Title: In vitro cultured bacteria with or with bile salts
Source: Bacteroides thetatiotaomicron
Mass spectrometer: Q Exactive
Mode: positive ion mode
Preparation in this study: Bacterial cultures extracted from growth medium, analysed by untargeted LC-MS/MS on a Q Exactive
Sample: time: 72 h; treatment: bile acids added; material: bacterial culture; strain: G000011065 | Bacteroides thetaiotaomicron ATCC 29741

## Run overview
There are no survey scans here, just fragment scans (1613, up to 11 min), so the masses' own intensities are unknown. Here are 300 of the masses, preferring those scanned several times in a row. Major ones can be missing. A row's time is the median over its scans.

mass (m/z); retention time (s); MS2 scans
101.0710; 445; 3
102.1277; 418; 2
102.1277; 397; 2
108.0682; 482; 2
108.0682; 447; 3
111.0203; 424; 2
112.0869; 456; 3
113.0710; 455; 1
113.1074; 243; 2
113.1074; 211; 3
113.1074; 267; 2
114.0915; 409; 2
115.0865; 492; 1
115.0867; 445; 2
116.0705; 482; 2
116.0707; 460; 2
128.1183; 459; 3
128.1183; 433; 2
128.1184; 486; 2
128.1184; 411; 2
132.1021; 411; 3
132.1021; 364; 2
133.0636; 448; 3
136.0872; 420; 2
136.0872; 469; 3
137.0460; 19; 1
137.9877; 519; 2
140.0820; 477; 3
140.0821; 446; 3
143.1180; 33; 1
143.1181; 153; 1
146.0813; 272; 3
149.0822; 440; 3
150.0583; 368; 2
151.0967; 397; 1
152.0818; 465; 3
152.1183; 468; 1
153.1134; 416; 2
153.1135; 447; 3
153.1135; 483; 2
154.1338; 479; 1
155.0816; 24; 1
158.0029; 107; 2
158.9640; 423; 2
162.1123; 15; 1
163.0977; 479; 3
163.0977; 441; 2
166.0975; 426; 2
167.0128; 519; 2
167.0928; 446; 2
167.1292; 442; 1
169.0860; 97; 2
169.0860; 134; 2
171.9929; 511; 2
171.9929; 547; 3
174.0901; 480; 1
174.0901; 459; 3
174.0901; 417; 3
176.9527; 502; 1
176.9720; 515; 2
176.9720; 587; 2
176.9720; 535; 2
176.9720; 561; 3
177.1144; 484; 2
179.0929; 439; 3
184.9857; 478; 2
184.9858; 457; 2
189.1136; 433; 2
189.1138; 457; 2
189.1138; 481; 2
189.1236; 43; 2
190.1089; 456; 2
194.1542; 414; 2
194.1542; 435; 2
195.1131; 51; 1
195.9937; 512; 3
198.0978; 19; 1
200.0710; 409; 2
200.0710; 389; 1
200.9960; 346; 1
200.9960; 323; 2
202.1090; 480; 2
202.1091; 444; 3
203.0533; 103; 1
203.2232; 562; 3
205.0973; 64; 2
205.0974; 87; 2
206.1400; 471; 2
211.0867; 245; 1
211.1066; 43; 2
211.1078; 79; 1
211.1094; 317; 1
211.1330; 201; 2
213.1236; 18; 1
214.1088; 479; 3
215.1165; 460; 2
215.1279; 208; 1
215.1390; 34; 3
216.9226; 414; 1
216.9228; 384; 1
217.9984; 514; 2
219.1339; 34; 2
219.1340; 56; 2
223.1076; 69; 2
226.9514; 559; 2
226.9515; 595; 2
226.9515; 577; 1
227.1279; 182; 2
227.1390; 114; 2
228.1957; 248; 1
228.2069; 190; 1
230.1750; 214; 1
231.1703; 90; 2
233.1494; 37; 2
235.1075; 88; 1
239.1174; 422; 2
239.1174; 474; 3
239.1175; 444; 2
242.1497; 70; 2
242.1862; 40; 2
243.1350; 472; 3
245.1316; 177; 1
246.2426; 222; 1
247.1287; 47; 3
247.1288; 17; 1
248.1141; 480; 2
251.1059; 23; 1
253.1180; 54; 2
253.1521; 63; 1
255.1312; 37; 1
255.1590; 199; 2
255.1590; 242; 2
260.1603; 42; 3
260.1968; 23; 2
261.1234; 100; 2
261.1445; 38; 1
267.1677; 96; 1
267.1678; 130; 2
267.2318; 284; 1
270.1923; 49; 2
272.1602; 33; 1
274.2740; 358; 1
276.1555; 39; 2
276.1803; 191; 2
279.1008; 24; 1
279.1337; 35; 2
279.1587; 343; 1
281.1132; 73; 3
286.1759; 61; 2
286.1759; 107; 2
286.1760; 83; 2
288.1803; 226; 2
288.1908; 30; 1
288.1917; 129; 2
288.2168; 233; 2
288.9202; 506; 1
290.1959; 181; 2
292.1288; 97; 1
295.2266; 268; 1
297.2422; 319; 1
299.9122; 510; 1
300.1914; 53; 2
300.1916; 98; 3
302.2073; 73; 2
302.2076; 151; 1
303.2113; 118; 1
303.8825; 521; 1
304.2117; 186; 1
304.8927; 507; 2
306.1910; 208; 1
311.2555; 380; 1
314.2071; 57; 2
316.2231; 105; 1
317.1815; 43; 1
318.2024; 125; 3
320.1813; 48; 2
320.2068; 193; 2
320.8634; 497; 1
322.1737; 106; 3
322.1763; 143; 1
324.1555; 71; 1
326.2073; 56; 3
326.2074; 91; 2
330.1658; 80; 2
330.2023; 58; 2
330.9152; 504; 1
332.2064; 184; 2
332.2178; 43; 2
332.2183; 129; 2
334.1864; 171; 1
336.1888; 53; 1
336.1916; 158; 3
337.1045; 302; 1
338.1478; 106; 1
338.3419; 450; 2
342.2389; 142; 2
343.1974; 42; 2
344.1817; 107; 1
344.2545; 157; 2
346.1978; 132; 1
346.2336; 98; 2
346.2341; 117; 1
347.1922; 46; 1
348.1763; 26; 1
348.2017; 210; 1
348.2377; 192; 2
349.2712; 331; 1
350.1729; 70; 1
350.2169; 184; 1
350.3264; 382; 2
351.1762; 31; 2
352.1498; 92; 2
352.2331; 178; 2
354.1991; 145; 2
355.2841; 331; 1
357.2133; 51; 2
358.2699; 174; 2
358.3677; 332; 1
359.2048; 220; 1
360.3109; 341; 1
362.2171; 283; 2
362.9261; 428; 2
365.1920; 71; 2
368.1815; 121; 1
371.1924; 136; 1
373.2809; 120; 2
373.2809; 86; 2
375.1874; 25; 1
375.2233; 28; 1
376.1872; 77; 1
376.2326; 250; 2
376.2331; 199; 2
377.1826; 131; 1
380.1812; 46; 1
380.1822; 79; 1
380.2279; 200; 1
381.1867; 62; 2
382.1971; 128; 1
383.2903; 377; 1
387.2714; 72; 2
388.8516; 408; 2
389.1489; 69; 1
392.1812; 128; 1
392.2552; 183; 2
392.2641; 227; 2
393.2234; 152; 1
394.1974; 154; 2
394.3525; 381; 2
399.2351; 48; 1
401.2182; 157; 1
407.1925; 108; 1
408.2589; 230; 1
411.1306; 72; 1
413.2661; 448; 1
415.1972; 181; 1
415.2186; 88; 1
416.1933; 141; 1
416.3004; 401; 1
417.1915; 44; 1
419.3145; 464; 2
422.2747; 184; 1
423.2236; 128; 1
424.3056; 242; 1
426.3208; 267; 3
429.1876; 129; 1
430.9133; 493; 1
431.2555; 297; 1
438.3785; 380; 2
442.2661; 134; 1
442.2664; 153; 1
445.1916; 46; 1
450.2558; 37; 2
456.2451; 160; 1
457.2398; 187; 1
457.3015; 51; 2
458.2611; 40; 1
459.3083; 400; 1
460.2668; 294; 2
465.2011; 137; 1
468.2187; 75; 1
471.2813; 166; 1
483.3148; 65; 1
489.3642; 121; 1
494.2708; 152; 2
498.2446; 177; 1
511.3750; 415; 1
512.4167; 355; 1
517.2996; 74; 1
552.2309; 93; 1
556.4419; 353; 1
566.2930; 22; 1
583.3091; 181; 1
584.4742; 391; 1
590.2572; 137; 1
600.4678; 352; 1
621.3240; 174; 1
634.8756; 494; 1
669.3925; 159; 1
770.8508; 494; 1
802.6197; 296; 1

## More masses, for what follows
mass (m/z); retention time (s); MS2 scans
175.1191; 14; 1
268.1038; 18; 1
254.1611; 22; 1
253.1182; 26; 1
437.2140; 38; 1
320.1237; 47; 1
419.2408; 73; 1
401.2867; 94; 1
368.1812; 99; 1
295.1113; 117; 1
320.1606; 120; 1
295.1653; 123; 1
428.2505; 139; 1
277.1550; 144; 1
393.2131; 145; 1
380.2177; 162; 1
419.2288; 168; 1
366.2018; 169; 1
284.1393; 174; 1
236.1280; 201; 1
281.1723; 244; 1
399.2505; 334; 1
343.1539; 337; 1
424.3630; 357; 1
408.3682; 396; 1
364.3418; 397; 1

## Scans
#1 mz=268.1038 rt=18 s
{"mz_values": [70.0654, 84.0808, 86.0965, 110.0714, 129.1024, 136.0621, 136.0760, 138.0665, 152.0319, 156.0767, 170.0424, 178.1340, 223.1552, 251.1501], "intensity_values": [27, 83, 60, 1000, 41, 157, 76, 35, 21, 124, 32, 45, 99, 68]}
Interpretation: [M+H]+ of C10H13N5O4; best candidate, uncertain: Adenosine, Nc1ncnc2c1ncn2C1OC(CO)C(O)C1O. Estimated probability 0.65. Likely class: Purine nucleosides. A better scan would help confirm this.
Peak formulas, by exact mass: m/z 156.0767 C6H10N3O2+; m/z 136.0760 C8H10NO+; m/z 136.0621 C5H6N5+; m/z 110.0714 C5H8N3+; m/z 84.0808 C5H10N+
Structure candidates for C10H13N5O4 [M+H]+, most likely first: Adenosine, Nc1ncnc2c1ncn2C1OC(CO)C(O)C1O: 0.65; something else: 0.35

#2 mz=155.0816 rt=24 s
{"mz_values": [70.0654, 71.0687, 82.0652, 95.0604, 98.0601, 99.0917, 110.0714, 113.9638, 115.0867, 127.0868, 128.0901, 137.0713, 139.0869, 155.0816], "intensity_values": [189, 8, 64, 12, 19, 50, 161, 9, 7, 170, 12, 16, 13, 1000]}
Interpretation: [M+H]+ of C7H10N2O2; probably Cyclo-prolylglycine, O=C1NCC(=O)N2CCCC12 or a near isomer. Estimated probability 0.86. Likely class: Carboxylic acids and derivatives.
Peak formulas, by exact mass: m/z 155.0816 C7H11N2O2+ precursor; m/z 137.0713 C7H9N2O+ (H2O lost); m/z 127.0868 C6H11N2O+ (CO lost); m/z 99.0917 C5H11N2+ (C2O2 lost); m/z 98.0601 C5H8NO+ (C2H3NO lost); m/z 95.0604 C5H7N2+ (C2H4O2 lost); m/z 82.0652 C5H8N+ (C2H3NO2 lost); m/z 70.0654 C4H8N+ (C3H3NO2 lost)

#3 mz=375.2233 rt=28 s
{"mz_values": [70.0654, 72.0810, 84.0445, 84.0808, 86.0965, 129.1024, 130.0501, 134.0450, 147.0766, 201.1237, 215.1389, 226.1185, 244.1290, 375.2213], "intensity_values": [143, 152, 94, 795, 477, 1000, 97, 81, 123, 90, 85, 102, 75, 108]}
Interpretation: [M+H]+ of C16H30N4O6; a weak lead is Asp-Lys-Leu, CC(C)CC(NC(=O)C(CCCCN)NC(=O)C(N)CC(=O)O)C(=O)O or something close to it. Estimated probability 0.52. Likely class: Polypeptides.
Peak formulas, by exact mass: m/z 375.2213 C16H31N4O6+ precursor; m/z 244.1290 C10H18N3O4+; m/z 226.1185 C10H16N3O3+; m/z 215.1389 C10H19N2O3+; m/z 201.1237 C9H17N2O3+; m/z 147.0766 C5H11N2O3+; m/z 134.0450 C4H8NO4+; m/z 130.0501 C5H8NO3+; m/z 129.1024 C6H13N2O+; m/z 86.0965 C5H12N+; m/z 84.0808 C5H10N+; m/z 84.0445 C4H6NO+; m/z 72.0810 C4H10N+; m/z 70.0654 C4H8N+
Structure candidates for C16H30N4O6 [M+H]+, most likely first: Asp-Lys-Leu, CC(C)CC(NC(=O)C(CCCCN)NC(=O)C(N)CC(=O)O)C(=O)O: 0.09; Asp-Lys-Ile, CCC(C)C(NC(=O)C(CCCCN)NC(=O)C(N)CC(=O)O)C(=O)O: 0.05; something else: 0.86

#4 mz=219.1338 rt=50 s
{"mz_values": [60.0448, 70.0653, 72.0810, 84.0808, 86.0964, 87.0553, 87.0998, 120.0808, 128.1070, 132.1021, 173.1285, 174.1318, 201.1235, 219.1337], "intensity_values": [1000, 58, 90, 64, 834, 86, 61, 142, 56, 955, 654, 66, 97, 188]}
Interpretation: Serylleucine, C9H18N2O4, [M+H]+, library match (level 2). SMILES CC(C)CC(NC(=O)C(N)CO)C(=O)O Alternative with the same formula: Ser-Ile (CCC(C)C(NC(=O)C(N)CO)C(=O)O). Compound class: Carboxylic acids and derivatives.
Peak formulas, by exact mass: m/z 219.1337 C9H19N2O4+ precursor; m/z 201.1235 C9H17N2O3+ (H2O lost); m/z 173.1285 C8H17N2O2+ (CH2O2 lost); m/z 132.1021 C6H14NO2+ (C3H5NO2 lost); m/z 128.1070 C7H14NO+ (C2H5NO3 lost); m/z 87.0553 C3H7N2O+; m/z 86.0964 C5H12N+; m/z 84.0808 C5H10N+; m/z 72.0810 C4H10N+; m/z 70.0653 C4H8N+; m/z 60.0448 C2H6NO+

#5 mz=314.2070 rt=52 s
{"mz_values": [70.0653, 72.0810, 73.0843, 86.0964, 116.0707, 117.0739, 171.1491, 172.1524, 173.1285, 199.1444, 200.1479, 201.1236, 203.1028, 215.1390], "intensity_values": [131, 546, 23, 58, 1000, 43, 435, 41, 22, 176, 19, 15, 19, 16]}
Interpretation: [M+H]+ of C15H27N3O4; a weak lead is Val-Val-Pro, CC(C)C(N)C(=O)NC(C(=O)N1CCCC1C(=O)O)C(C)C or something close to it. Estimated probability 0.61. Likely class: Carboxylic acids and derivatives.
Peak formulas, by exact mass: m/z 199.1444 C10H19N2O2+; m/z 171.1491 C9H19N2O+; m/z 116.0707 C5H10NO2+; m/z 86.0964 C5H12N+; m/z 72.0810 C4H10N+; m/z 70.0653 C4H8N+

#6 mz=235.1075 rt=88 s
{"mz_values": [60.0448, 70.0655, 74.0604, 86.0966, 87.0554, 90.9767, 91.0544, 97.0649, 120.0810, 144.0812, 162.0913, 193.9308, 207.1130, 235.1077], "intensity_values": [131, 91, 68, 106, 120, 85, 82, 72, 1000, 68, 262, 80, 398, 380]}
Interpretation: [M+H]+ of C12H14N2O3; a weak lead is CYCLO(-PHE-SER), O=C1NC(Cc2ccccc2)C(=O)NC1CO or something close to it. Estimated probability 0.59. Likely class: Carboxylic acids and derivatives.
Peak formulas, by exact mass: m/z 235.1077 C12H15N2O3+ precursor; m/z 207.1130 C11H15N2O2+ (CO lost); m/z 162.0913 C10H12NO+ (C2H3NO2 lost); m/z 144.0812 C10H10N+ (C2H5NO3 lost); m/z 120.0810 C8H10N+; m/z 97.0649 C6H9O+; m/z 91.0544 C7H7+; m/z 87.0554 C3H7N2O+; m/z 74.0604 C3H8NO+; m/z 70.0655 C4H8N+; m/z 60.0448 C2H6NO+

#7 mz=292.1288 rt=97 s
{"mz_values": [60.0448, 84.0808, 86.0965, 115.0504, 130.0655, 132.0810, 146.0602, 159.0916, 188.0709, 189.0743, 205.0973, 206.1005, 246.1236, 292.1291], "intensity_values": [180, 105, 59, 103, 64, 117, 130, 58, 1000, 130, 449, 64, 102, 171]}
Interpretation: [M+H]+ of C14H17N3O4; probably NC(CO)C(=O)NC(Cc1c[nH]c2ccccc12)C(=O)O or a near isomer. Estimated probability 0.73. Likely class: Carboxylic acids and derivatives.
Peak formulas, by exact mass: m/z 292.1291 C14H18N3O4+ precursor; m/z 246.1236 C13H16N3O2+ (CH2O2 lost); m/z 205.0973 C11H13N2O2+ (C3H5NO2 lost); m/z 188.0709 C11H10NO2+; m/z 159.0916 C10H11N2+; m/z 146.0602 C9H8NO+; m/z 132.0810 C9H10N+; m/z 130.0655 C9H8N+; m/z 115.0504 C4H7N2O2+; m/z 86.0965 C5H12N+; m/z 84.0808 C5H10N+; m/z 60.0448 C2H6NO+

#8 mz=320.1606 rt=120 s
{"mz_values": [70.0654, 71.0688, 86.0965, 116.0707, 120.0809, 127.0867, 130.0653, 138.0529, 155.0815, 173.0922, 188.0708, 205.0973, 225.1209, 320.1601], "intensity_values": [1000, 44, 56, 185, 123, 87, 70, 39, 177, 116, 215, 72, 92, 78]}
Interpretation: [M+H]+ of C16H21N3O4; a weak lead is Pro-Gly-Phe, O=C(CNC(=O)C1CCCN1)NC(Cc1ccccc1)C(=O)O or something close to it. Estimated probability 0.64.
Peak formulas, by exact mass: m/z 320.1601 C16H22N3O4+ precursor; m/z 205.0973 C11H13N2O2+; m/z 188.0708 C11H10NO2+; m/z 173.0922 C7H13N2O3+; m/z 155.0815 C7H11N2O2+; m/z 130.0653 C9H8N+; m/z 127.0867 C6H11N2O+; m/z 120.0809 C8H10N+; m/z 116.0707 C5H10NO2+; m/z 86.0965 C5H12N+; m/z 70.0654 C4H8N+

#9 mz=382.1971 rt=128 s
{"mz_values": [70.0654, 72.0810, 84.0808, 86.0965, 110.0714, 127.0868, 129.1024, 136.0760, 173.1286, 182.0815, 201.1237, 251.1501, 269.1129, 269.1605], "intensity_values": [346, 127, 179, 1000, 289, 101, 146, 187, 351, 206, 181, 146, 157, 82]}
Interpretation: [M+H]+ of C18H27N3O6; a weak lead is Ile-Ser-Tyr, CCC(C)C(N)C(=O)NC(CO)C(=O)NC(Cc1ccc(O)cc1)C(=O)O or something close to it. Estimated probability 0.52. Likely class: Polypeptides.
Peak formulas, by exact mass: m/z 269.1129 C12H17N2O5+; m/z 251.1501 C11H23O6+; m/z 201.1237 C9H17N2O3+; m/z 182.0815 C9H12NO3+; m/z 173.1286 C8H17N2O2+; m/z 136.0760 C8H10NO+; m/z 129.1024 C6H13N2O+; m/z 127.0868 C6H11N2O+; m/z 110.0714 C5H8N3+; m/z 86.0965 C5H12N+; m/z 84.0808 C5H10N+; m/z 72.0810 C4H10N+; m/z 70.0654 C4H8N+
Structure candidates for C18H27N3O6 [M+H]+, most likely first: Ile-Ser-Tyr, CCC(C)C(N)C(=O)NC(CO)C(=O)NC(Cc1ccc(O)cc1)C(=O)O: 0.14; Leu-Ser-Tyr, CC(C)CC(N)C(=O)NC(CO)C(=O)NC(Cc1ccc(O)cc1)C(=O)O: 0.04; something else: 0.82

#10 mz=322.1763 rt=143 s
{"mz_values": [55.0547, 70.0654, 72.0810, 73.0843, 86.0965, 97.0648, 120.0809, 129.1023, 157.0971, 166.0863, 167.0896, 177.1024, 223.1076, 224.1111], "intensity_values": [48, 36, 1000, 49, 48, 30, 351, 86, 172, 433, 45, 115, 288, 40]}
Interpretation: [M+H]+ of C16H23N3O4; a weak lead is Val-Gly-Phe, CC(C)C(N)C(=O)NCC(=O)NC(Cc1ccccc1)C(=O)O or something close to it. Estimated probability 0.65. Likely class: Polypeptides.
Peak formulas, by exact mass: m/z 223.1076 C11H15N2O3+ (C5H9NO lost); m/z 177.1024 C10H13N2O+; m/z 166.0863 C9H12NO2+; m/z 157.0971 C7H13N2O2+; m/z 129.1023 C6H13N2O+; m/z 120.0809 C8H10N+; m/z 86.0965 C5H12N+; m/z 72.0810 C4H10N+; m/z 55.0547 C4H7+

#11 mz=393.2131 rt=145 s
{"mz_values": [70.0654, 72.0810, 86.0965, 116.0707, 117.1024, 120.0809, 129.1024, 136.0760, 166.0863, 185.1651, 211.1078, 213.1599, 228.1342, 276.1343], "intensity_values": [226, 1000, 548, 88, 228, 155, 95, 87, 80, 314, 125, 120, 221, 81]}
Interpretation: [M+H]+ of C19H28N4O5; probably Val-Gln-Phe, CC(C)C(N)C(=O)NC(CCC(N)=O)C(=O)NC(Cc1ccccc1)C(=O)O or a near isomer. Estimated probability 0.72.
Peak formulas, by exact mass: m/z 276.1343 C14H18N3O3+; m/z 228.1342 C10H18N3O3+; m/z 213.1599 C11H21N2O2+; m/z 211.1078 C10H15N2O3+; m/z 185.1651 C10H21N2O+; m/z 166.0863 C9H12NO2+; m/z 136.0760 C8H10NO+; m/z 129.1024 C6H13N2O+; m/z 120.0809 C8H10N+; m/z 117.1024 C5H13N2O+; m/z 116.0707 C5H10NO2+; m/z 86.0965 C5H12N+; m/z 72.0810 C4H10N+; m/z 70.0654 C4H8N+

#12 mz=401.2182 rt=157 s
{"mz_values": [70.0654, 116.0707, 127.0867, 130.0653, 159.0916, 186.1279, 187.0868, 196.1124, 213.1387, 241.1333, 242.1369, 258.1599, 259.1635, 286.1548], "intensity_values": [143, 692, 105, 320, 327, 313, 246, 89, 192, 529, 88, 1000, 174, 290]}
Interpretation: [M+H]+ of C21H28N4O4; probably CC(C)C(NC(=O)C(N)Cc1c[nH]c2ccccc12)C(=O)N1CCCC1C(=O)O or a near isomer. Estimated probability 0.76. Likely class: Carboxylic acids and derivatives.
Peak formulas, by exact mass: m/z 286.1548 C16H20N3O2+; m/z 258.1599 C15H20N3O+; m/z 241.1333 C15H17N2O+; m/z 213.1387 C14H17N2+; m/z 196.1124 C14H14N+; m/z 187.0868 C11H11N2O+; m/z 186.1279 C13H16N+; m/z 159.0916 C10H11N2+; m/z 130.0653 C9H8N+; m/z 127.0867 C6H11N2O+; m/z 116.0707 C5H10NO2+; m/z 70.0654 C4H8N+

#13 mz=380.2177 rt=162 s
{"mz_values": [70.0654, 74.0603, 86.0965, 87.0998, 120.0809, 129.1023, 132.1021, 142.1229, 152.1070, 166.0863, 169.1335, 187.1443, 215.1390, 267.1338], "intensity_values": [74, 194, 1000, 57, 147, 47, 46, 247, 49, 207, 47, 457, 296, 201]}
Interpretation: [M+H]+ of C19H29N3O5; a weak lead is Ile-Thr-Phe, CCC(C)C(N)C(=O)NC(C(=O)NC(Cc1ccccc1)C(=O)O)C(C)O or something close to it. Estimated probability 0.57. Likely class: Polypeptides.
Peak formulas, by exact mass: m/z 267.1338 C13H19N2O4+; m/z 215.1390 C10H19N2O3+; m/z 187.1443 C9H19N2O2+; m/z 169.1335 C9H17N2O+; m/z 166.0863 C9H12NO2+; m/z 152.1070 C9H14NO+; m/z 142.1229 C8H16NO+; m/z 132.1021 C6H14NO2+; m/z 129.1023 C6H13N2O+; m/z 120.0809 C8H10N+; m/z 86.0965 C5H12N+; m/z 74.0603 C3H8NO+; m/z 70.0654 C4H8N+

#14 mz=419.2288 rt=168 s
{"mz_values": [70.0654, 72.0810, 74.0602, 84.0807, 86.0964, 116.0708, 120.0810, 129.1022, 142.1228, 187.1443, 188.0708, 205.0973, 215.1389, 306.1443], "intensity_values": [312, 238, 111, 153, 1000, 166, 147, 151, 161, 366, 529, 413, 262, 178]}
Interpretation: [M+H]+ of C21H30N4O5; a weak lead is CCC(C)C(N)C(=O)NC(C(=O)NC(Cc1c[nH]c2ccccc12)C(=O)O)C(C)O or something close to it. Estimated probability 0.52. Likely class: Polypeptides.
Peak formulas, by exact mass: m/z 306.1443 C15H20N3O4+; m/z 215.1389 C10H19N2O3+; m/z 205.0973 C11H13N2O2+; m/z 188.0708 C11H10NO2+; m/z 187.1443 C9H19N2O2+; m/z 142.1228 C8H16NO+; m/z 129.1022 C6H13N2O+; m/z 120.0810 C8H10N+; m/z 116.0708 C5H10NO2+; m/z 86.0964 C5H12N+; m/z 84.0807 C5H10N+; m/z 74.0602 C3H8NO+; m/z 72.0810 C4H10N+; m/z 70.0654 C4H8N+
Structure candidates for C21H30N4O5 [M+H]+, most likely first: CCC(C)C(N)C(=O)NC(C(=O)NC(Cc1c[nH]c2ccccc12)C(=O)O)C(C)O: 0.34; CCC(C)C(NC(=O)C(N)C(C)O)C(=O)NC(Cc1c[nH]c2ccccc12)C(=O)O: 0.03; something else: 0.63

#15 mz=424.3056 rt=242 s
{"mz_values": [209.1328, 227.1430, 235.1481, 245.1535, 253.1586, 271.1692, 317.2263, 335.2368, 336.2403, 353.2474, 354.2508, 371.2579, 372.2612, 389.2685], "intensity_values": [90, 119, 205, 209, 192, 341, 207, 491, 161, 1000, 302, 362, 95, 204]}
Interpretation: [M+NH4]+ of C24H38O5; best candidate, uncertain: 7-Ketodeoxycholic acid, CC(CCC(=O)O)C1CCC2C3C(=O)CC4CC(O)CCC4(C)C3CC(O)C12C. Estimated probability 0.67. Likely class: Steroids and steroid derivatives.
Peak formulas, by exact mass: m/z 389.2685 C24H37O4+ (H2O + NH3 lost); m/z 371.2579 C24H35O3+ (2 H2O + NH3 lost); m/z 353.2474 C24H33O2+; m/z 335.2368 C24H31O+; m/z 227.1430 C16H19O+; m/z 209.1328 C16H17+
Structure candidates for C24H38O5 [M+NH4]+, most likely first: 7-Ketodeoxycholic acid, CC(CCC(=O)O)C1CCC2C3C(=O)CC4CC(O)CCC4(C)C3CC(O)C12C: 0.67; something else: 0.33

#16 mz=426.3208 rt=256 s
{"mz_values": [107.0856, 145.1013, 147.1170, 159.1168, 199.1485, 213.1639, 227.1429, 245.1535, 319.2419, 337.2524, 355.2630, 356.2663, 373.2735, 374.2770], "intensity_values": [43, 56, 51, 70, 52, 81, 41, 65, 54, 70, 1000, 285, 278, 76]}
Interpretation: cholic acid, C24H40O5, [M+NH4]+, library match (level 2). SMILES CC(CCC(=O)O)C1CCC2C3C(O)CC4CC(O)CCC4(C)C3CC(O)C12C. Compound class: Lipids and lipid-like molecules > Steroids and steroid derivatives.
Peak formulas, by exact mass: m/z 373.2735 C24H37O3+ (2 H2O + NH3 lost); m/z 355.2630 C24H35O2+; m/z 337.2524 C24H33O+; m/z 227.1429 C16H19O+; m/z 213.1639 C16H21+; m/z 199.1485 C15H19+; m/z 159.1168 C12H15+; m/z 147.1170 C11H15+; m/z 145.1013 C11H13+; m/z 107.0856 C8H11+

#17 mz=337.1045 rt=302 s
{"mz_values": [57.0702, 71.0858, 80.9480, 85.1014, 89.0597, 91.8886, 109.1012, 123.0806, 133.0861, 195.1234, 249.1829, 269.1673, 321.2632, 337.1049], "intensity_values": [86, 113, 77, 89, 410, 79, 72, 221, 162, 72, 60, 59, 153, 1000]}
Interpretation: Likely Diethylene glycol dibenzoate, O=C(OCCOCCOC(=O)c1ccccc1)c1ccccc1 (C18H18O5, [M+Na]+). This ion alone may not settle the call. Estimated probability 0.79.
Peak formulas, by exact mass: m/z 337.1049 C18H18NaO5+ precursor; m/z 123.0806 C8H11O+; m/z 109.1012 C8H13+; m/z 85.1014 C6H13+; m/z 71.0858 C5H11+; m/z 57.0702 C4H9+

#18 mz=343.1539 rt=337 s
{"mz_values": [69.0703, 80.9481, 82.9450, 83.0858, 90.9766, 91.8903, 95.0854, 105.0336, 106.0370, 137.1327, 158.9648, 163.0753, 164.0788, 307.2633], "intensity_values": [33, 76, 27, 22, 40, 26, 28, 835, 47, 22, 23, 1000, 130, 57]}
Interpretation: [M+H]+ of C20H22O5; best candidate, uncertain: Di(propylene glycol) dibenzoate, CC(COCC(C)OC(=O)c1ccccc1)OC(=O)c1ccccc1. Estimated probability 0.60. Likely class: Benzene and substituted derivatives.
Peak formulas, by exact mass: m/z 163.0753 C10H11O2+; m/z 105.0336 C7H5O+
Structure candidates for C20H22O5 [M+H]+, most likely first: Di(propylene glycol) dibenzoate, CC(COCC(C)OC(=O)c1ccccc1)OC(=O)c1ccccc1: 0.60; 2-(2-benzoyloxypropoxy)propyl benzoate, CC(COC(=O)c1ccccc1)OCC(C)OC(=O)c1ccccc1: 0.11; 3-(3-benzoyloxypropoxy)propyl benzoate, O=C(OCCCOCCCOC(=O)c1ccccc1)c1ccccc1: 0.10; 2-(1-benzoyloxypropan-2-yloxy)propyl benzoate, CC(COC(=O)c1ccccc1)OC(C)COC(=O)c1ccccc1: 0.09; something else: 0.10

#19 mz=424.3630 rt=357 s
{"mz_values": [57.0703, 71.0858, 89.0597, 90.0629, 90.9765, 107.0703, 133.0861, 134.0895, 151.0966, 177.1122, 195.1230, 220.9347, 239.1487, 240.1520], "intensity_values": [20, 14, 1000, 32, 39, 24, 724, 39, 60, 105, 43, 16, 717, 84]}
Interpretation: [M+NH4]+ of C22H46O6; probably Laureth-5, CCCCCCCCCCCCOCCOCCOCCOCCOCCO or a near isomer. Estimated probability 0.78. Likely class: Organooxygen compounds.
Peak formulas, by exact mass: m/z 239.1487 C10H23O6+; m/z 195.1230 C8H19O5+; m/z 151.0966 C6H15O4+
Structure candidates for C22H46O6 [M+NH4]+, most likely first: Laureth-5, CCCCCCCCCCCCOCCOCCOCCOCCOCCO: 0.49; CCCCCCCCCCC(C)OCCOCCOCCOCCOCCO: 0.17; CCCCCCCCCC(CC)OCCOCCOCCOCCOCCO: 0.09; CCCCCCCC(CCCC)OCCOCCOCCOCCOCCO: 0.04; something else: 0.21

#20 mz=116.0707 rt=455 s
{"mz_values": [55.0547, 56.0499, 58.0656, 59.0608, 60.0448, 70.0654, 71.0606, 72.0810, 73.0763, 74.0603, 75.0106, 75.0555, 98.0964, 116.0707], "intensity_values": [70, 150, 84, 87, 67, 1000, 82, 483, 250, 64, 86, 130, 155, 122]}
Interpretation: Likely Proline, O=C(O)C1CCCN1 (C5H9NO2, [M+H]+). Estimated probability 0.71. Likely class: Carboxylic acids and derivatives.
Peak formulas, by exact mass: m/z 116.0707 C5H10NO2+ precursor; m/z 74.0603 C3H8NO+ (C2H2O lost); m/z 72.0810 C4H10N+ (CO2 lost); m/z 70.0654 C4H8N+ pyrrolinium (proline/pyrrolidine immonium); m/z 60.0448 C2H6NO+ (C3H4O lost); m/z 58.0656 C3H8N+ (C2H2O2 lost); m/z 56.0499 C3H6N+ (C2H4O2 lost); m/z 55.0547 C4H7+ (CH3NO2 lost)
Structure candidates for C5H9NO2 [M+H]+, most likely first: Proline, O=C(O)C1CCCN1: 0.71; 2-(prop-1-enylamino)acetic acid, CC=CNCC(=O)O: 0.05; something else: 0.24

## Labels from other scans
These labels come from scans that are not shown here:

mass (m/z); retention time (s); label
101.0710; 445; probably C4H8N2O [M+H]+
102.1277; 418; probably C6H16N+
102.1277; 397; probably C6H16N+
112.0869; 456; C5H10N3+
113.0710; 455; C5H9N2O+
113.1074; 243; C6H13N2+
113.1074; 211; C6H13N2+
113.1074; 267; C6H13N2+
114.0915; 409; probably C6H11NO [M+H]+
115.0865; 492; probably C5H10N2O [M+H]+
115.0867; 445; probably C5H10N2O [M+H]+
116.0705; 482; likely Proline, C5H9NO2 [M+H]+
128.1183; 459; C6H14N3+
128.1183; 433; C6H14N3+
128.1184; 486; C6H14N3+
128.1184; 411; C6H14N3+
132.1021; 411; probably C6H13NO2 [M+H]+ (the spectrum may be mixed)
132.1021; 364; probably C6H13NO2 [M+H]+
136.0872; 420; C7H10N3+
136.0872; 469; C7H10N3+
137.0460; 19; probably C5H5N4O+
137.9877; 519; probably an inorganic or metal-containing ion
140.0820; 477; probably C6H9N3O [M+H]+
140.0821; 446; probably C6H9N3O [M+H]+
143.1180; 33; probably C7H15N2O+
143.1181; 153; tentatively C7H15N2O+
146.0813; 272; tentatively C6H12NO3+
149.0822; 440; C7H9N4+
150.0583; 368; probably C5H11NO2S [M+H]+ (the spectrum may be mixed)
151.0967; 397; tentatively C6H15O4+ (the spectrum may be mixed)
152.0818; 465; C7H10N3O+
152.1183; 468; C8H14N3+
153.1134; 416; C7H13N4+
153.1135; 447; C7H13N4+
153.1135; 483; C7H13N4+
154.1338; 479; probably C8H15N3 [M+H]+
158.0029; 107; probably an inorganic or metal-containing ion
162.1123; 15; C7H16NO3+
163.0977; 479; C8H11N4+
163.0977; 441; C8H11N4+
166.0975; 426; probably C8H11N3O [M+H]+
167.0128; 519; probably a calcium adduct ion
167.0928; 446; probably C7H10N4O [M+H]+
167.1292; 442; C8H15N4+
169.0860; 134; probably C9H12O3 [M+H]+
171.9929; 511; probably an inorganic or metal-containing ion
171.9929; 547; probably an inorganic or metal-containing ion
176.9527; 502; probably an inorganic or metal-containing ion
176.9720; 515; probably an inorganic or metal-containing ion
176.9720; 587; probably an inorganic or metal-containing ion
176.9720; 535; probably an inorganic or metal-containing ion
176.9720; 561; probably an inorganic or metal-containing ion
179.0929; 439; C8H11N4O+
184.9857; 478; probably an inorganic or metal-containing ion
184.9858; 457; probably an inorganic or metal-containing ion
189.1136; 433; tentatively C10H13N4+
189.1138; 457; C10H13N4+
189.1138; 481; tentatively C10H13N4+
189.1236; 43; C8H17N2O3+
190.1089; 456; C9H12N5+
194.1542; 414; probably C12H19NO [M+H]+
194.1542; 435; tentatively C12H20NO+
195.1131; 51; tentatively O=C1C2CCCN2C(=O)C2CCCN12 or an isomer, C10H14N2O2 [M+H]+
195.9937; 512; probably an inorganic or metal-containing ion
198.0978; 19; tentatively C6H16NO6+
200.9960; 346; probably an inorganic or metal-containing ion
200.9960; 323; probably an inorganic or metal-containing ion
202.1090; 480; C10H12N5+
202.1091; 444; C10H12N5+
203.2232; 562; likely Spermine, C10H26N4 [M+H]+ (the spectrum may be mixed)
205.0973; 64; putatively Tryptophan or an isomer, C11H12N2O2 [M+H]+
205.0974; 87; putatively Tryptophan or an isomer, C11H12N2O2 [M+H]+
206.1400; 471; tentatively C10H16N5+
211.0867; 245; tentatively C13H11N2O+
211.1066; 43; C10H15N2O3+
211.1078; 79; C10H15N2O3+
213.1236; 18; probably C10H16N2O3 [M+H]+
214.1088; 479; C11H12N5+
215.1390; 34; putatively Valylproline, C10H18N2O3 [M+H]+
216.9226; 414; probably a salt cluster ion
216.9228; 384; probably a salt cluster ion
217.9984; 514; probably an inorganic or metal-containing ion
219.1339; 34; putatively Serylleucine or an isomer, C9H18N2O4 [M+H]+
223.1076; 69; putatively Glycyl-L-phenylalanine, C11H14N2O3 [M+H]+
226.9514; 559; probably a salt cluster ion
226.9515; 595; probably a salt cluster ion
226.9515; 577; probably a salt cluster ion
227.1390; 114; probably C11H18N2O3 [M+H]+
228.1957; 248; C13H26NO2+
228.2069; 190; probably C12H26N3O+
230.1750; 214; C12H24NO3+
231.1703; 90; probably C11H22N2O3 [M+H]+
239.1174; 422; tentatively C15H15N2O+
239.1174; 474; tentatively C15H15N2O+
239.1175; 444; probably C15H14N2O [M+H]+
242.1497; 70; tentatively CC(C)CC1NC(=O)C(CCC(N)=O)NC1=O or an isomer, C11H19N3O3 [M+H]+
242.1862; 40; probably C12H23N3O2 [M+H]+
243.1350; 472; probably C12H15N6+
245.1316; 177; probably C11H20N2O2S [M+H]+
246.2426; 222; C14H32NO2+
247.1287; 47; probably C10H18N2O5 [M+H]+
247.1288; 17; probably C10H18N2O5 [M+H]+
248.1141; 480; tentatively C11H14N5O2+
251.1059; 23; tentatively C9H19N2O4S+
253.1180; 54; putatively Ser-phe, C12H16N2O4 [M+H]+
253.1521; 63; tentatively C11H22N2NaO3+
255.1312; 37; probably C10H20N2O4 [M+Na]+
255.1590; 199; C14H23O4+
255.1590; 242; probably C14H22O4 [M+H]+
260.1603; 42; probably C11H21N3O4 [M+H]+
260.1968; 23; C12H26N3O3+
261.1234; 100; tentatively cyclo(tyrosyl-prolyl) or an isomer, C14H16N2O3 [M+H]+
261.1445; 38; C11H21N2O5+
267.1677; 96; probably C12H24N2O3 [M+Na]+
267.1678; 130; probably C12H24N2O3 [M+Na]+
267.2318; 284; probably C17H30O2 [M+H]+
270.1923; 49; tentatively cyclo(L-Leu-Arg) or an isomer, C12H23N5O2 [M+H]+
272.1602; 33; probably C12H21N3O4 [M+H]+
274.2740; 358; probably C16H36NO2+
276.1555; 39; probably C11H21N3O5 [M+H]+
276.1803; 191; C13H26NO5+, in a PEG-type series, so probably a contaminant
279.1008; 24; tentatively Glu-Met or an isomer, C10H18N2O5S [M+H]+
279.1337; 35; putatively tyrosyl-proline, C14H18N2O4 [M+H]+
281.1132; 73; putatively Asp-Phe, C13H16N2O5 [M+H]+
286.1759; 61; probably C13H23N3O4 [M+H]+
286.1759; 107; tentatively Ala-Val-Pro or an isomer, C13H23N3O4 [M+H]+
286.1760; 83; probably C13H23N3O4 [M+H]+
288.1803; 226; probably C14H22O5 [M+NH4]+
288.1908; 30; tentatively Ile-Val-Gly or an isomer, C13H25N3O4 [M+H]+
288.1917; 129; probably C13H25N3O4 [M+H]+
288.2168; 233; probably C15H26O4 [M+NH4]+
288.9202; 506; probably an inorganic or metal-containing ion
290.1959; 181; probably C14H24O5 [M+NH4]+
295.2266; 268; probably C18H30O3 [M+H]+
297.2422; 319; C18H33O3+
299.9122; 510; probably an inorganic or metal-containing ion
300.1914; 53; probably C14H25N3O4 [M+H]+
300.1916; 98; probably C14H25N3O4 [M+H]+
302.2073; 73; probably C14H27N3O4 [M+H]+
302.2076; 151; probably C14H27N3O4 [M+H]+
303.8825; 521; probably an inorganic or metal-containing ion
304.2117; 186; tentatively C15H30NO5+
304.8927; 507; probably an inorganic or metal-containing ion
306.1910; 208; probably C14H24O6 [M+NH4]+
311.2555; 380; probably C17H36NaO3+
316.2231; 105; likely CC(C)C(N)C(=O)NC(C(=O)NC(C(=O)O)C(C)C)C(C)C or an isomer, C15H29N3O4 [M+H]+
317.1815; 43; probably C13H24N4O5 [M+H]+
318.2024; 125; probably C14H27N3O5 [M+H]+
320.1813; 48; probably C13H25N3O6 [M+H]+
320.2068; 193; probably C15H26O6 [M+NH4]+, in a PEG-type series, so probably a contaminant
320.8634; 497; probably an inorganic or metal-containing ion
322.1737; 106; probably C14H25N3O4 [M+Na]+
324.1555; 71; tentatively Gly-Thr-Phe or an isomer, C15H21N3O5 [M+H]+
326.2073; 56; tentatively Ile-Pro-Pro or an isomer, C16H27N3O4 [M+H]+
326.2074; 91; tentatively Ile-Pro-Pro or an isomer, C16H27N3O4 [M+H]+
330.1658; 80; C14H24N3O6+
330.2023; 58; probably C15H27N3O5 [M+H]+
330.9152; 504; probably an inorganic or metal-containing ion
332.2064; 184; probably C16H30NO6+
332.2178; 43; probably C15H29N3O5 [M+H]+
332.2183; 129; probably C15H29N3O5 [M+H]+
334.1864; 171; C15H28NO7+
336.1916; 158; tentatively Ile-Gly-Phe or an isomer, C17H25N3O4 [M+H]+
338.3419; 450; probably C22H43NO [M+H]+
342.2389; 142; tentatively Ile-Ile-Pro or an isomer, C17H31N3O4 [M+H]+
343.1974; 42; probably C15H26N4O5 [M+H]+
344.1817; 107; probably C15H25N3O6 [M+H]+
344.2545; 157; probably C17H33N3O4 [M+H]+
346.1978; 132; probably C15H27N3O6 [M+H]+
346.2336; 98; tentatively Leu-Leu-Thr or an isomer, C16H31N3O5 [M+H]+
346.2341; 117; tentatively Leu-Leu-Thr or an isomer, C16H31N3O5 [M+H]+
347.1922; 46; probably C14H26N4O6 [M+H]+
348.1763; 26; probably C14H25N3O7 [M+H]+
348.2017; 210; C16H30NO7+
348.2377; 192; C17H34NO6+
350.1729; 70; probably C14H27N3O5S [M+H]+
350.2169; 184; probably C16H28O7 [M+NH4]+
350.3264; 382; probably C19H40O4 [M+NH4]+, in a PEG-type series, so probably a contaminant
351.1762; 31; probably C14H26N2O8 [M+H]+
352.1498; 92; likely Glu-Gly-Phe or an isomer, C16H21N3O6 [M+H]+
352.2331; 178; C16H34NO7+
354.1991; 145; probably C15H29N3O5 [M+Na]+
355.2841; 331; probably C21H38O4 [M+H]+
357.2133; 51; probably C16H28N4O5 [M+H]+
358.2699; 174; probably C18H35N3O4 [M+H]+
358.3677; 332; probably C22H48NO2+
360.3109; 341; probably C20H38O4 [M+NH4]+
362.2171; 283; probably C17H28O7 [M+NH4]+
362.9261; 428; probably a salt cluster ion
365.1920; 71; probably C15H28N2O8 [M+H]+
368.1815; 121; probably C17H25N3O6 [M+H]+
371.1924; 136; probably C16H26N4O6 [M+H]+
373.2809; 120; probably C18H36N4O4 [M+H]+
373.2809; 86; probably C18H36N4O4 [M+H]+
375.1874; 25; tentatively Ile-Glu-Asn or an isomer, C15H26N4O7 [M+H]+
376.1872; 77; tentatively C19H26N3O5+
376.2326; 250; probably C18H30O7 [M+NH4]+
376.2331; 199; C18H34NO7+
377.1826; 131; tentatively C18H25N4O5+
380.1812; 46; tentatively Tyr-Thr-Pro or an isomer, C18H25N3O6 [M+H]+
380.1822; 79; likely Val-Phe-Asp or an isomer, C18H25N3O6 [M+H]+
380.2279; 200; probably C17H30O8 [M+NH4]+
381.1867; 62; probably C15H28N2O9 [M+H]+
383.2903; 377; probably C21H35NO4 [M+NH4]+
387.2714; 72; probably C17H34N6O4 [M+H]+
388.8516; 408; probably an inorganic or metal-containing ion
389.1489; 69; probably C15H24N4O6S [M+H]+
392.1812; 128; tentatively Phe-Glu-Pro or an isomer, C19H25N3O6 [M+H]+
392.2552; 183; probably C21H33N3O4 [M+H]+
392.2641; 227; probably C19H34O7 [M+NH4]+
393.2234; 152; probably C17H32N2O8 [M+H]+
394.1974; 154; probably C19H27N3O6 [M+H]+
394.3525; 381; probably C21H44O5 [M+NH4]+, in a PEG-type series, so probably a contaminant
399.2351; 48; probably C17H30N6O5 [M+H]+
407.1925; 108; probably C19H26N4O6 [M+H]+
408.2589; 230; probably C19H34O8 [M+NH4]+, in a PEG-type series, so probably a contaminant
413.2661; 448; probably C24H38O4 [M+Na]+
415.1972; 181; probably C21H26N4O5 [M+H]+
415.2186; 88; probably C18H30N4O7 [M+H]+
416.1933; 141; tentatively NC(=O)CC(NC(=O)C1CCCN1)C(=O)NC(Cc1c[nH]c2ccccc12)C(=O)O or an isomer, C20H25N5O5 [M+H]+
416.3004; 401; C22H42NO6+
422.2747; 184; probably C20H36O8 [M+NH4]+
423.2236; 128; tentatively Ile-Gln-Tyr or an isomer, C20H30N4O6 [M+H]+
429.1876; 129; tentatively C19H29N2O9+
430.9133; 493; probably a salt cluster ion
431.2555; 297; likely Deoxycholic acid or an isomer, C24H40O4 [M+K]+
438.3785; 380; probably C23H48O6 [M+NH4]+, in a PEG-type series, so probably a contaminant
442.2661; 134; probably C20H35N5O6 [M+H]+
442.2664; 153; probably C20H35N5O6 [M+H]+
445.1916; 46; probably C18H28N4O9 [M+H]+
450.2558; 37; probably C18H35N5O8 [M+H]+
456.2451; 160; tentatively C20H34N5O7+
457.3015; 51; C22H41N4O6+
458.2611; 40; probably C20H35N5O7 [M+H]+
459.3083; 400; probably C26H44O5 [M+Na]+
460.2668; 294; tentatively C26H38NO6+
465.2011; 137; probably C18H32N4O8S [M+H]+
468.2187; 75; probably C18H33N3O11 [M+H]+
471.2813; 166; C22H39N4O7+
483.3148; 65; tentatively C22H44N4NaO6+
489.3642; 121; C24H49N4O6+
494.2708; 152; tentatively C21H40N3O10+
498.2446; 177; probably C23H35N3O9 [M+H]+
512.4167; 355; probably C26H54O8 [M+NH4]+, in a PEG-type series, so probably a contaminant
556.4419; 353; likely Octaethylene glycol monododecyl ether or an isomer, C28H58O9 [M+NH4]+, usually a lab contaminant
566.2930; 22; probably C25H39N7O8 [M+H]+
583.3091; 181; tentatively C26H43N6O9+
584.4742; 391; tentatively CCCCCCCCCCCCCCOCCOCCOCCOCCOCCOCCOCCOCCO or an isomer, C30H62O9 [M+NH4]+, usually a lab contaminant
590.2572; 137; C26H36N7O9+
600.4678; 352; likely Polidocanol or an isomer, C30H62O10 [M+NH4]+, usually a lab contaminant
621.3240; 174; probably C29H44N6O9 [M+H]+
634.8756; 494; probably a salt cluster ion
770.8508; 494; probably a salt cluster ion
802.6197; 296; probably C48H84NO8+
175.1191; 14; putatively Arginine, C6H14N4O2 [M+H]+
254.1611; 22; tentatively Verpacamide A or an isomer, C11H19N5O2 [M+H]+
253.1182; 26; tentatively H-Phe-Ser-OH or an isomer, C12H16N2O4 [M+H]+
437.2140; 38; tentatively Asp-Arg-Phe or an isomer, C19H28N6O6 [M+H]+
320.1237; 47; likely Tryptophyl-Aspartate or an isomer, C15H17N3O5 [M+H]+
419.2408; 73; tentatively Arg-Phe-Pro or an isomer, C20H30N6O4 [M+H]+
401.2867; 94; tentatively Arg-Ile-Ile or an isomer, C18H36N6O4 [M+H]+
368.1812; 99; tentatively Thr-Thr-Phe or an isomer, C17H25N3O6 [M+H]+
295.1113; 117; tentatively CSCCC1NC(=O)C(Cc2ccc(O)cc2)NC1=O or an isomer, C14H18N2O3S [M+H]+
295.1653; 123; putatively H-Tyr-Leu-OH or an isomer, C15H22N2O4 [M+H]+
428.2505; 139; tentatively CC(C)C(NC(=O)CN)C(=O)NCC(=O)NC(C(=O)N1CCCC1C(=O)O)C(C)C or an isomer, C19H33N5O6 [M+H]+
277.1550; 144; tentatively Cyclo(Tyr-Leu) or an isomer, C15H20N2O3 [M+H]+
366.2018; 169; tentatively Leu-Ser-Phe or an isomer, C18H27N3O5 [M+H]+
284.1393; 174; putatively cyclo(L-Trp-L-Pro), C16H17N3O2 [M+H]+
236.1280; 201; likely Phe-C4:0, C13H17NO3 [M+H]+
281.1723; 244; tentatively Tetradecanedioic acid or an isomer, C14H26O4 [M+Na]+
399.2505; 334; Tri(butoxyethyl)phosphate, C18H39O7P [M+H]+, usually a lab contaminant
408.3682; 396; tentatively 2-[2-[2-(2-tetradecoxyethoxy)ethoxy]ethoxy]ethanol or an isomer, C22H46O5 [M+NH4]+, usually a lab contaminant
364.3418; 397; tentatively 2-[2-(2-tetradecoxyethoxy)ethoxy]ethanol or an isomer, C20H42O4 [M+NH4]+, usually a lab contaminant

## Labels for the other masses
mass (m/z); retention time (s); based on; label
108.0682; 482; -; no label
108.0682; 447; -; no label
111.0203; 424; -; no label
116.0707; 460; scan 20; likely Proline, C5H9NO2 [M+H]+
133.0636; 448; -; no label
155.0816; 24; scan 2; likely Cyclo-prolylglycine or an isomer, C7H10N2O2 [M+H]+
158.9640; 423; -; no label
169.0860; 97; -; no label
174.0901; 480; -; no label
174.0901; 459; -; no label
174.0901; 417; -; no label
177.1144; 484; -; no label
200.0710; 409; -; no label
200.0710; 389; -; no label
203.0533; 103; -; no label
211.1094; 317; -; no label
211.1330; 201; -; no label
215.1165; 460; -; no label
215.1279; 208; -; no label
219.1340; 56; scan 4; putatively Serylleucine or an isomer, C9H18N2O4 [M+H]+
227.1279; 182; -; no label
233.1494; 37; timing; probably [M+H]+ of the molecule that gives 255.1312 (C10H20N2O4)
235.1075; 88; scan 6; tentatively CYCLO(-PHE-SER) or an isomer, C12H14N2O3 [M+H]+
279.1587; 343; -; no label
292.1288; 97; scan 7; likely NC(CO)C(=O)NC(Cc1c[nH]c2ccccc12)C(=O)O or an isomer, C14H17N3O4 [M+H]+
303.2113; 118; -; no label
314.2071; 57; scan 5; tentatively Val-Val-Pro or an isomer, C15H27N3O4 [M+H]+
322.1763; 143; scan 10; tentatively Val-Gly-Phe or an isomer, C16H23N3O4 [M+H]+
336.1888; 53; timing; probably [M+Na]+ of the molecule that gives 314.2071 (tentatively Val-Val-Pro or an isomer)
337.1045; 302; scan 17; likely Diethylene glycol dibenzoate, C18H18O5 [M+Na]+, usually a lab contaminant
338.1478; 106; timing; probably [M+K]+ of the molecule that gives 322.1737 (C14H25N3O4)
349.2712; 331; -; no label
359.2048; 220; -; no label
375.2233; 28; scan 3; tentatively Asp-Lys-Leu or an isomer, C16H30N4O6 [M+H]+
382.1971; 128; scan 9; tentatively Ile-Ser-Tyr or an isomer, C18H27N3O6 [M+H]+
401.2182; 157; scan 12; likely CC(C)C(NC(=O)C(N)Cc1c[nH]c2ccccc12)C(=O)N1CCCC1C(=O)O or an isomer, C21H28N4O4 [M+H]+
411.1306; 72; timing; probably [M+Na]+ of the molecule that gives 389.1489 (C15H24N4O6S)
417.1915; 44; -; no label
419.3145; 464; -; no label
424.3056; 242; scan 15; tentatively 7-Ketodeoxycholic acid, C24H38O5 [M+NH4]+
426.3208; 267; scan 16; putatively cholic acid, C24H40O5 [M+NH4]+
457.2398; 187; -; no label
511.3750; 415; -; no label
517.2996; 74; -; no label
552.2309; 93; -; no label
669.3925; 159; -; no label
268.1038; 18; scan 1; tentatively Adenosine, C10H13N5O4 [M+H]+
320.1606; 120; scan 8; tentatively Pro-Gly-Phe or an isomer, C16H21N3O4 [M+H]+
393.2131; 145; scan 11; likely Val-Gln-Phe or an isomer, C19H28N4O5 [M+H]+
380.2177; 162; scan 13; tentatively Ile-Thr-Phe or an isomer, C19H29N3O5 [M+H]+
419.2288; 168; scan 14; tentatively CCC(C)C(N)C(=O)NC(C(=O)NC(Cc1c[nH]c2ccccc12)C(=O)O)C(C)O or an isomer, C21H30N4O5 [M+H]+
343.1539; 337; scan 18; tentatively Di(propylene glycol) dibenzoate, C20H22O5 [M+H]+, usually a lab contaminant
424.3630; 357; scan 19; likely Laureth-5 or an isomer, C22H46O6 [M+NH4]+, usually a lab contaminant

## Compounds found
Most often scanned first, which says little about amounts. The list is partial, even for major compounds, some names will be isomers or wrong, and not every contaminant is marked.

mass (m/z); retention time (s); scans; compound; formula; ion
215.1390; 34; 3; putatively Valylproline; C10H18N2O3; [M+H]+
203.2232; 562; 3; likely Spermine (the spectrum may be mixed); C10H26N4; [M+H]+
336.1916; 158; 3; tentatively Ile-Gly-Phe or an isomer; C17H25N3O4; [M+H]+
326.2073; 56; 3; tentatively Ile-Pro-Pro or an isomer; C16H27N3O4; [M+H]+
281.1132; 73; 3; putatively Asp-Phe; C13H16N2O5; [M+H]+
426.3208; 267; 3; putatively cholic acid; C24H40O5; [M+NH4]+
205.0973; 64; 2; putatively Tryptophan or an isomer; C11H12N2O2; [M+H]+
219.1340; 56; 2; putatively Serylleucine or an isomer; C9H18N2O4; [M+H]+
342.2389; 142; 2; tentatively Ile-Ile-Pro or an isomer; C17H31N3O4; [M+H]+
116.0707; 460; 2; likely Proline; C5H9NO2; [M+H]+
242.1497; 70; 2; tentatively CC(C)CC1NC(=O)C(CCC(N)=O)NC1=O or an isomer; C11H19N3O3; [M+H]+
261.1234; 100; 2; tentatively cyclo(tyrosyl-prolyl) or an isomer; C14H16N2O3; [M+H]+
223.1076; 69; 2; putatively Glycyl-L-phenylalanine; C11H14N2O3; [M+H]+
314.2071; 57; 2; tentatively Val-Val-Pro or an isomer; C15H27N3O4; [M+H]+
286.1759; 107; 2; tentatively Ala-Val-Pro or an isomer; C13H23N3O4; [M+H]+
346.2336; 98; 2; tentatively Leu-Leu-Thr or an isomer; C16H31N3O5; [M+H]+
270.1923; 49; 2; tentatively cyclo(L-Leu-Arg) or an isomer; C12H23N5O2; [M+H]+
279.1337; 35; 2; putatively tyrosyl-proline; C14H18N2O4; [M+H]+
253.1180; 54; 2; putatively Ser-phe; C12H16N2O4; [M+H]+
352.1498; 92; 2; likely Glu-Gly-Phe or an isomer; C16H21N3O6; [M+H]+
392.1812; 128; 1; tentatively Phe-Glu-Pro or an isomer; C19H25N3O6; [M+H]+
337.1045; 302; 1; likely Diethylene glycol dibenzoate, usually a lab contaminant; C18H18O5; [M+Na]+
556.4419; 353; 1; likely Octaethylene glycol monododecyl ether or an isomer, usually a lab contaminant; C28H58O9; [M+NH4]+
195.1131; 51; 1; tentatively O=C1C2CCCN2C(=O)C2CCCN12 or an isomer; C10H14N2O2; [M+H]+
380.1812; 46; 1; tentatively Tyr-Thr-Pro or an isomer; C18H25N3O6; [M+H]+
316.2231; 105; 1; likely CC(C)C(N)C(=O)NC(C(=O)NC(C(=O)O)C(C)C)C(C)C or an isomer; C15H29N3O4; [M+H]+
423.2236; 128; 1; tentatively Ile-Gln-Tyr or an isomer; C20H30N4O6; [M+H]+
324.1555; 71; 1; tentatively Gly-Thr-Phe or an isomer; C15H21N3O5; [M+H]+
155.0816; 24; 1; likely Cyclo-prolylglycine or an isomer; C7H10N2O2; [M+H]+
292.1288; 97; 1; likely NC(CO)C(=O)NC(Cc1c[nH]c2ccccc12)C(=O)O or an isomer; C14H17N3O4; [M+H]+
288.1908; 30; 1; tentatively Ile-Val-Gly or an isomer; C13H25N3O4; [M+H]+
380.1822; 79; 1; likely Val-Phe-Asp or an isomer; C18H25N3O6; [M+H]+
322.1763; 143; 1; tentatively Val-Gly-Phe or an isomer; C16H23N3O4; [M+H]+
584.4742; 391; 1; tentatively CCCCCCCCCCCCCCOCCOCCOCCOCCOCCOCCOCCOCCO or an isomer, usually a lab contaminant; C30H62O9; [M+NH4]+
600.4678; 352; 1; likely Polidocanol or an isomer, usually a lab contaminant; C30H62O10; [M+NH4]+
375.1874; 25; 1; tentatively Ile-Glu-Asn or an isomer; C15H26N4O7; [M+H]+
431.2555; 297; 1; likely Deoxycholic acid or an isomer; C24H40O4; [M+K]+
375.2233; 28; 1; tentatively Asp-Lys-Leu or an isomer; C16H30N4O6; [M+H]+
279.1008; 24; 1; tentatively Glu-Met or an isomer; C10H18N2O5S; [M+H]+
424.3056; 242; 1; tentatively 7-Ketodeoxycholic acid; C24H38O5; [M+NH4]+
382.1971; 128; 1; tentatively Ile-Ser-Tyr or an isomer; C18H27N3O6; [M+H]+
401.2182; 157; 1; likely CC(C)C(NC(=O)C(N)Cc1c[nH]c2ccccc12)C(=O)N1CCCC1C(=O)O or an isomer; C21H28N4O4; [M+H]+
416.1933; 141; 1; tentatively NC(=O)CC(NC(=O)C1CCCN1)C(=O)NC(Cc1c[nH]c2ccccc12)C(=O)O or an isomer; C20H25N5O5; [M+H]+
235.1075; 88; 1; tentatively CYCLO(-PHE-SER) or an isomer; C12H14N2O3; [M+H]+
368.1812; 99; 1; tentatively Thr-Thr-Phe or an isomer; C17H25N3O6; [M+H]+
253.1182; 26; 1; tentatively H-Phe-Ser-OH or an isomer; C12H16N2O4; [M+H]+
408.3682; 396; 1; tentatively 2-[2-[2-(2-tetradecoxyethoxy)ethoxy]ethoxy]ethanol or an isomer, usually a lab contaminant; C22H46O5; [M+NH4]+
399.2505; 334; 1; Tri(butoxyethyl)phosphate, usually a lab contaminant; C18H39O7P; [M+H]+
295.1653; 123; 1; putatively H-Tyr-Leu-OH or an isomer; C15H22N2O4; [M+H]+
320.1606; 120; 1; tentatively Pro-Gly-Phe or an isomer; C16H21N3O4; [M+H]+
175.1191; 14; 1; putatively Arginine; C6H14N4O2; [M+H]+
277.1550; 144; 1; tentatively Cyclo(Tyr-Leu) or an isomer; C15H20N2O3; [M+H]+
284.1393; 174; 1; putatively cyclo(L-Trp-L-Pro); C16H17N3O2; [M+H]+
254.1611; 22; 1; tentatively Verpacamide A or an isomer; C11H19N5O2; [M+H]+
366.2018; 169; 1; tentatively Leu-Ser-Phe or an isomer; C18H27N3O5; [M+H]+
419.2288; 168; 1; tentatively CCC(C)C(N)C(=O)NC(C(=O)NC(Cc1c[nH]c2ccccc12)C(=O)O)C(C)O or an isomer; C21H30N4O5; [M+H]+
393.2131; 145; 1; likely Val-Gln-Phe or an isomer; C19H28N4O5; [M+H]+
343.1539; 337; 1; tentatively Di(propylene glycol) dibenzoate, usually a lab contaminant; C20H22O5; [M+H]+
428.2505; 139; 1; tentatively CC(C)C(NC(=O)CN)C(=O)NCC(=O)NC(C(=O)N1CCCC1C(=O)O)C(C)C or an isomer; C19H33N5O6; [M+H]+
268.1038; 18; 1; tentatively Adenosine; C10H13N5O4; [M+H]+
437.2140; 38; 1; tentatively Asp-Arg-Phe or an isomer; C19H28N6O6; [M+H]+
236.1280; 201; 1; likely Phe-C4:0; C13H17NO3; [M+H]+
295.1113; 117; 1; tentatively CSCCC1NC(=O)C(Cc2ccc(O)cc2)NC1=O or an isomer; C14H18N2O3S; [M+H]+
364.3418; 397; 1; tentatively 2-[2-(2-tetradecoxyethoxy)ethoxy]ethanol or an isomer, usually a lab contaminant; C20H42O4; [M+NH4]+
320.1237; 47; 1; likely Tryptophyl-Aspartate or an isomer; C15H17N3O5; [M+H]+
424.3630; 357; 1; likely Laureth-5 or an isomer, usually a lab contaminant; C22H46O6; [M+NH4]+
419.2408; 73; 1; tentatively Arg-Phe-Pro or an isomer; C20H30N6O4; [M+H]+
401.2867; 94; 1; tentatively Arg-Ile-Ile or an isomer; C18H36N6O4; [M+H]+
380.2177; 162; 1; tentatively Ile-Thr-Phe or an isomer; C19H29N3O5; [M+H]+
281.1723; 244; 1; tentatively Tetradecanedioic acid or an isomer; C14H26O4; [M+Na]+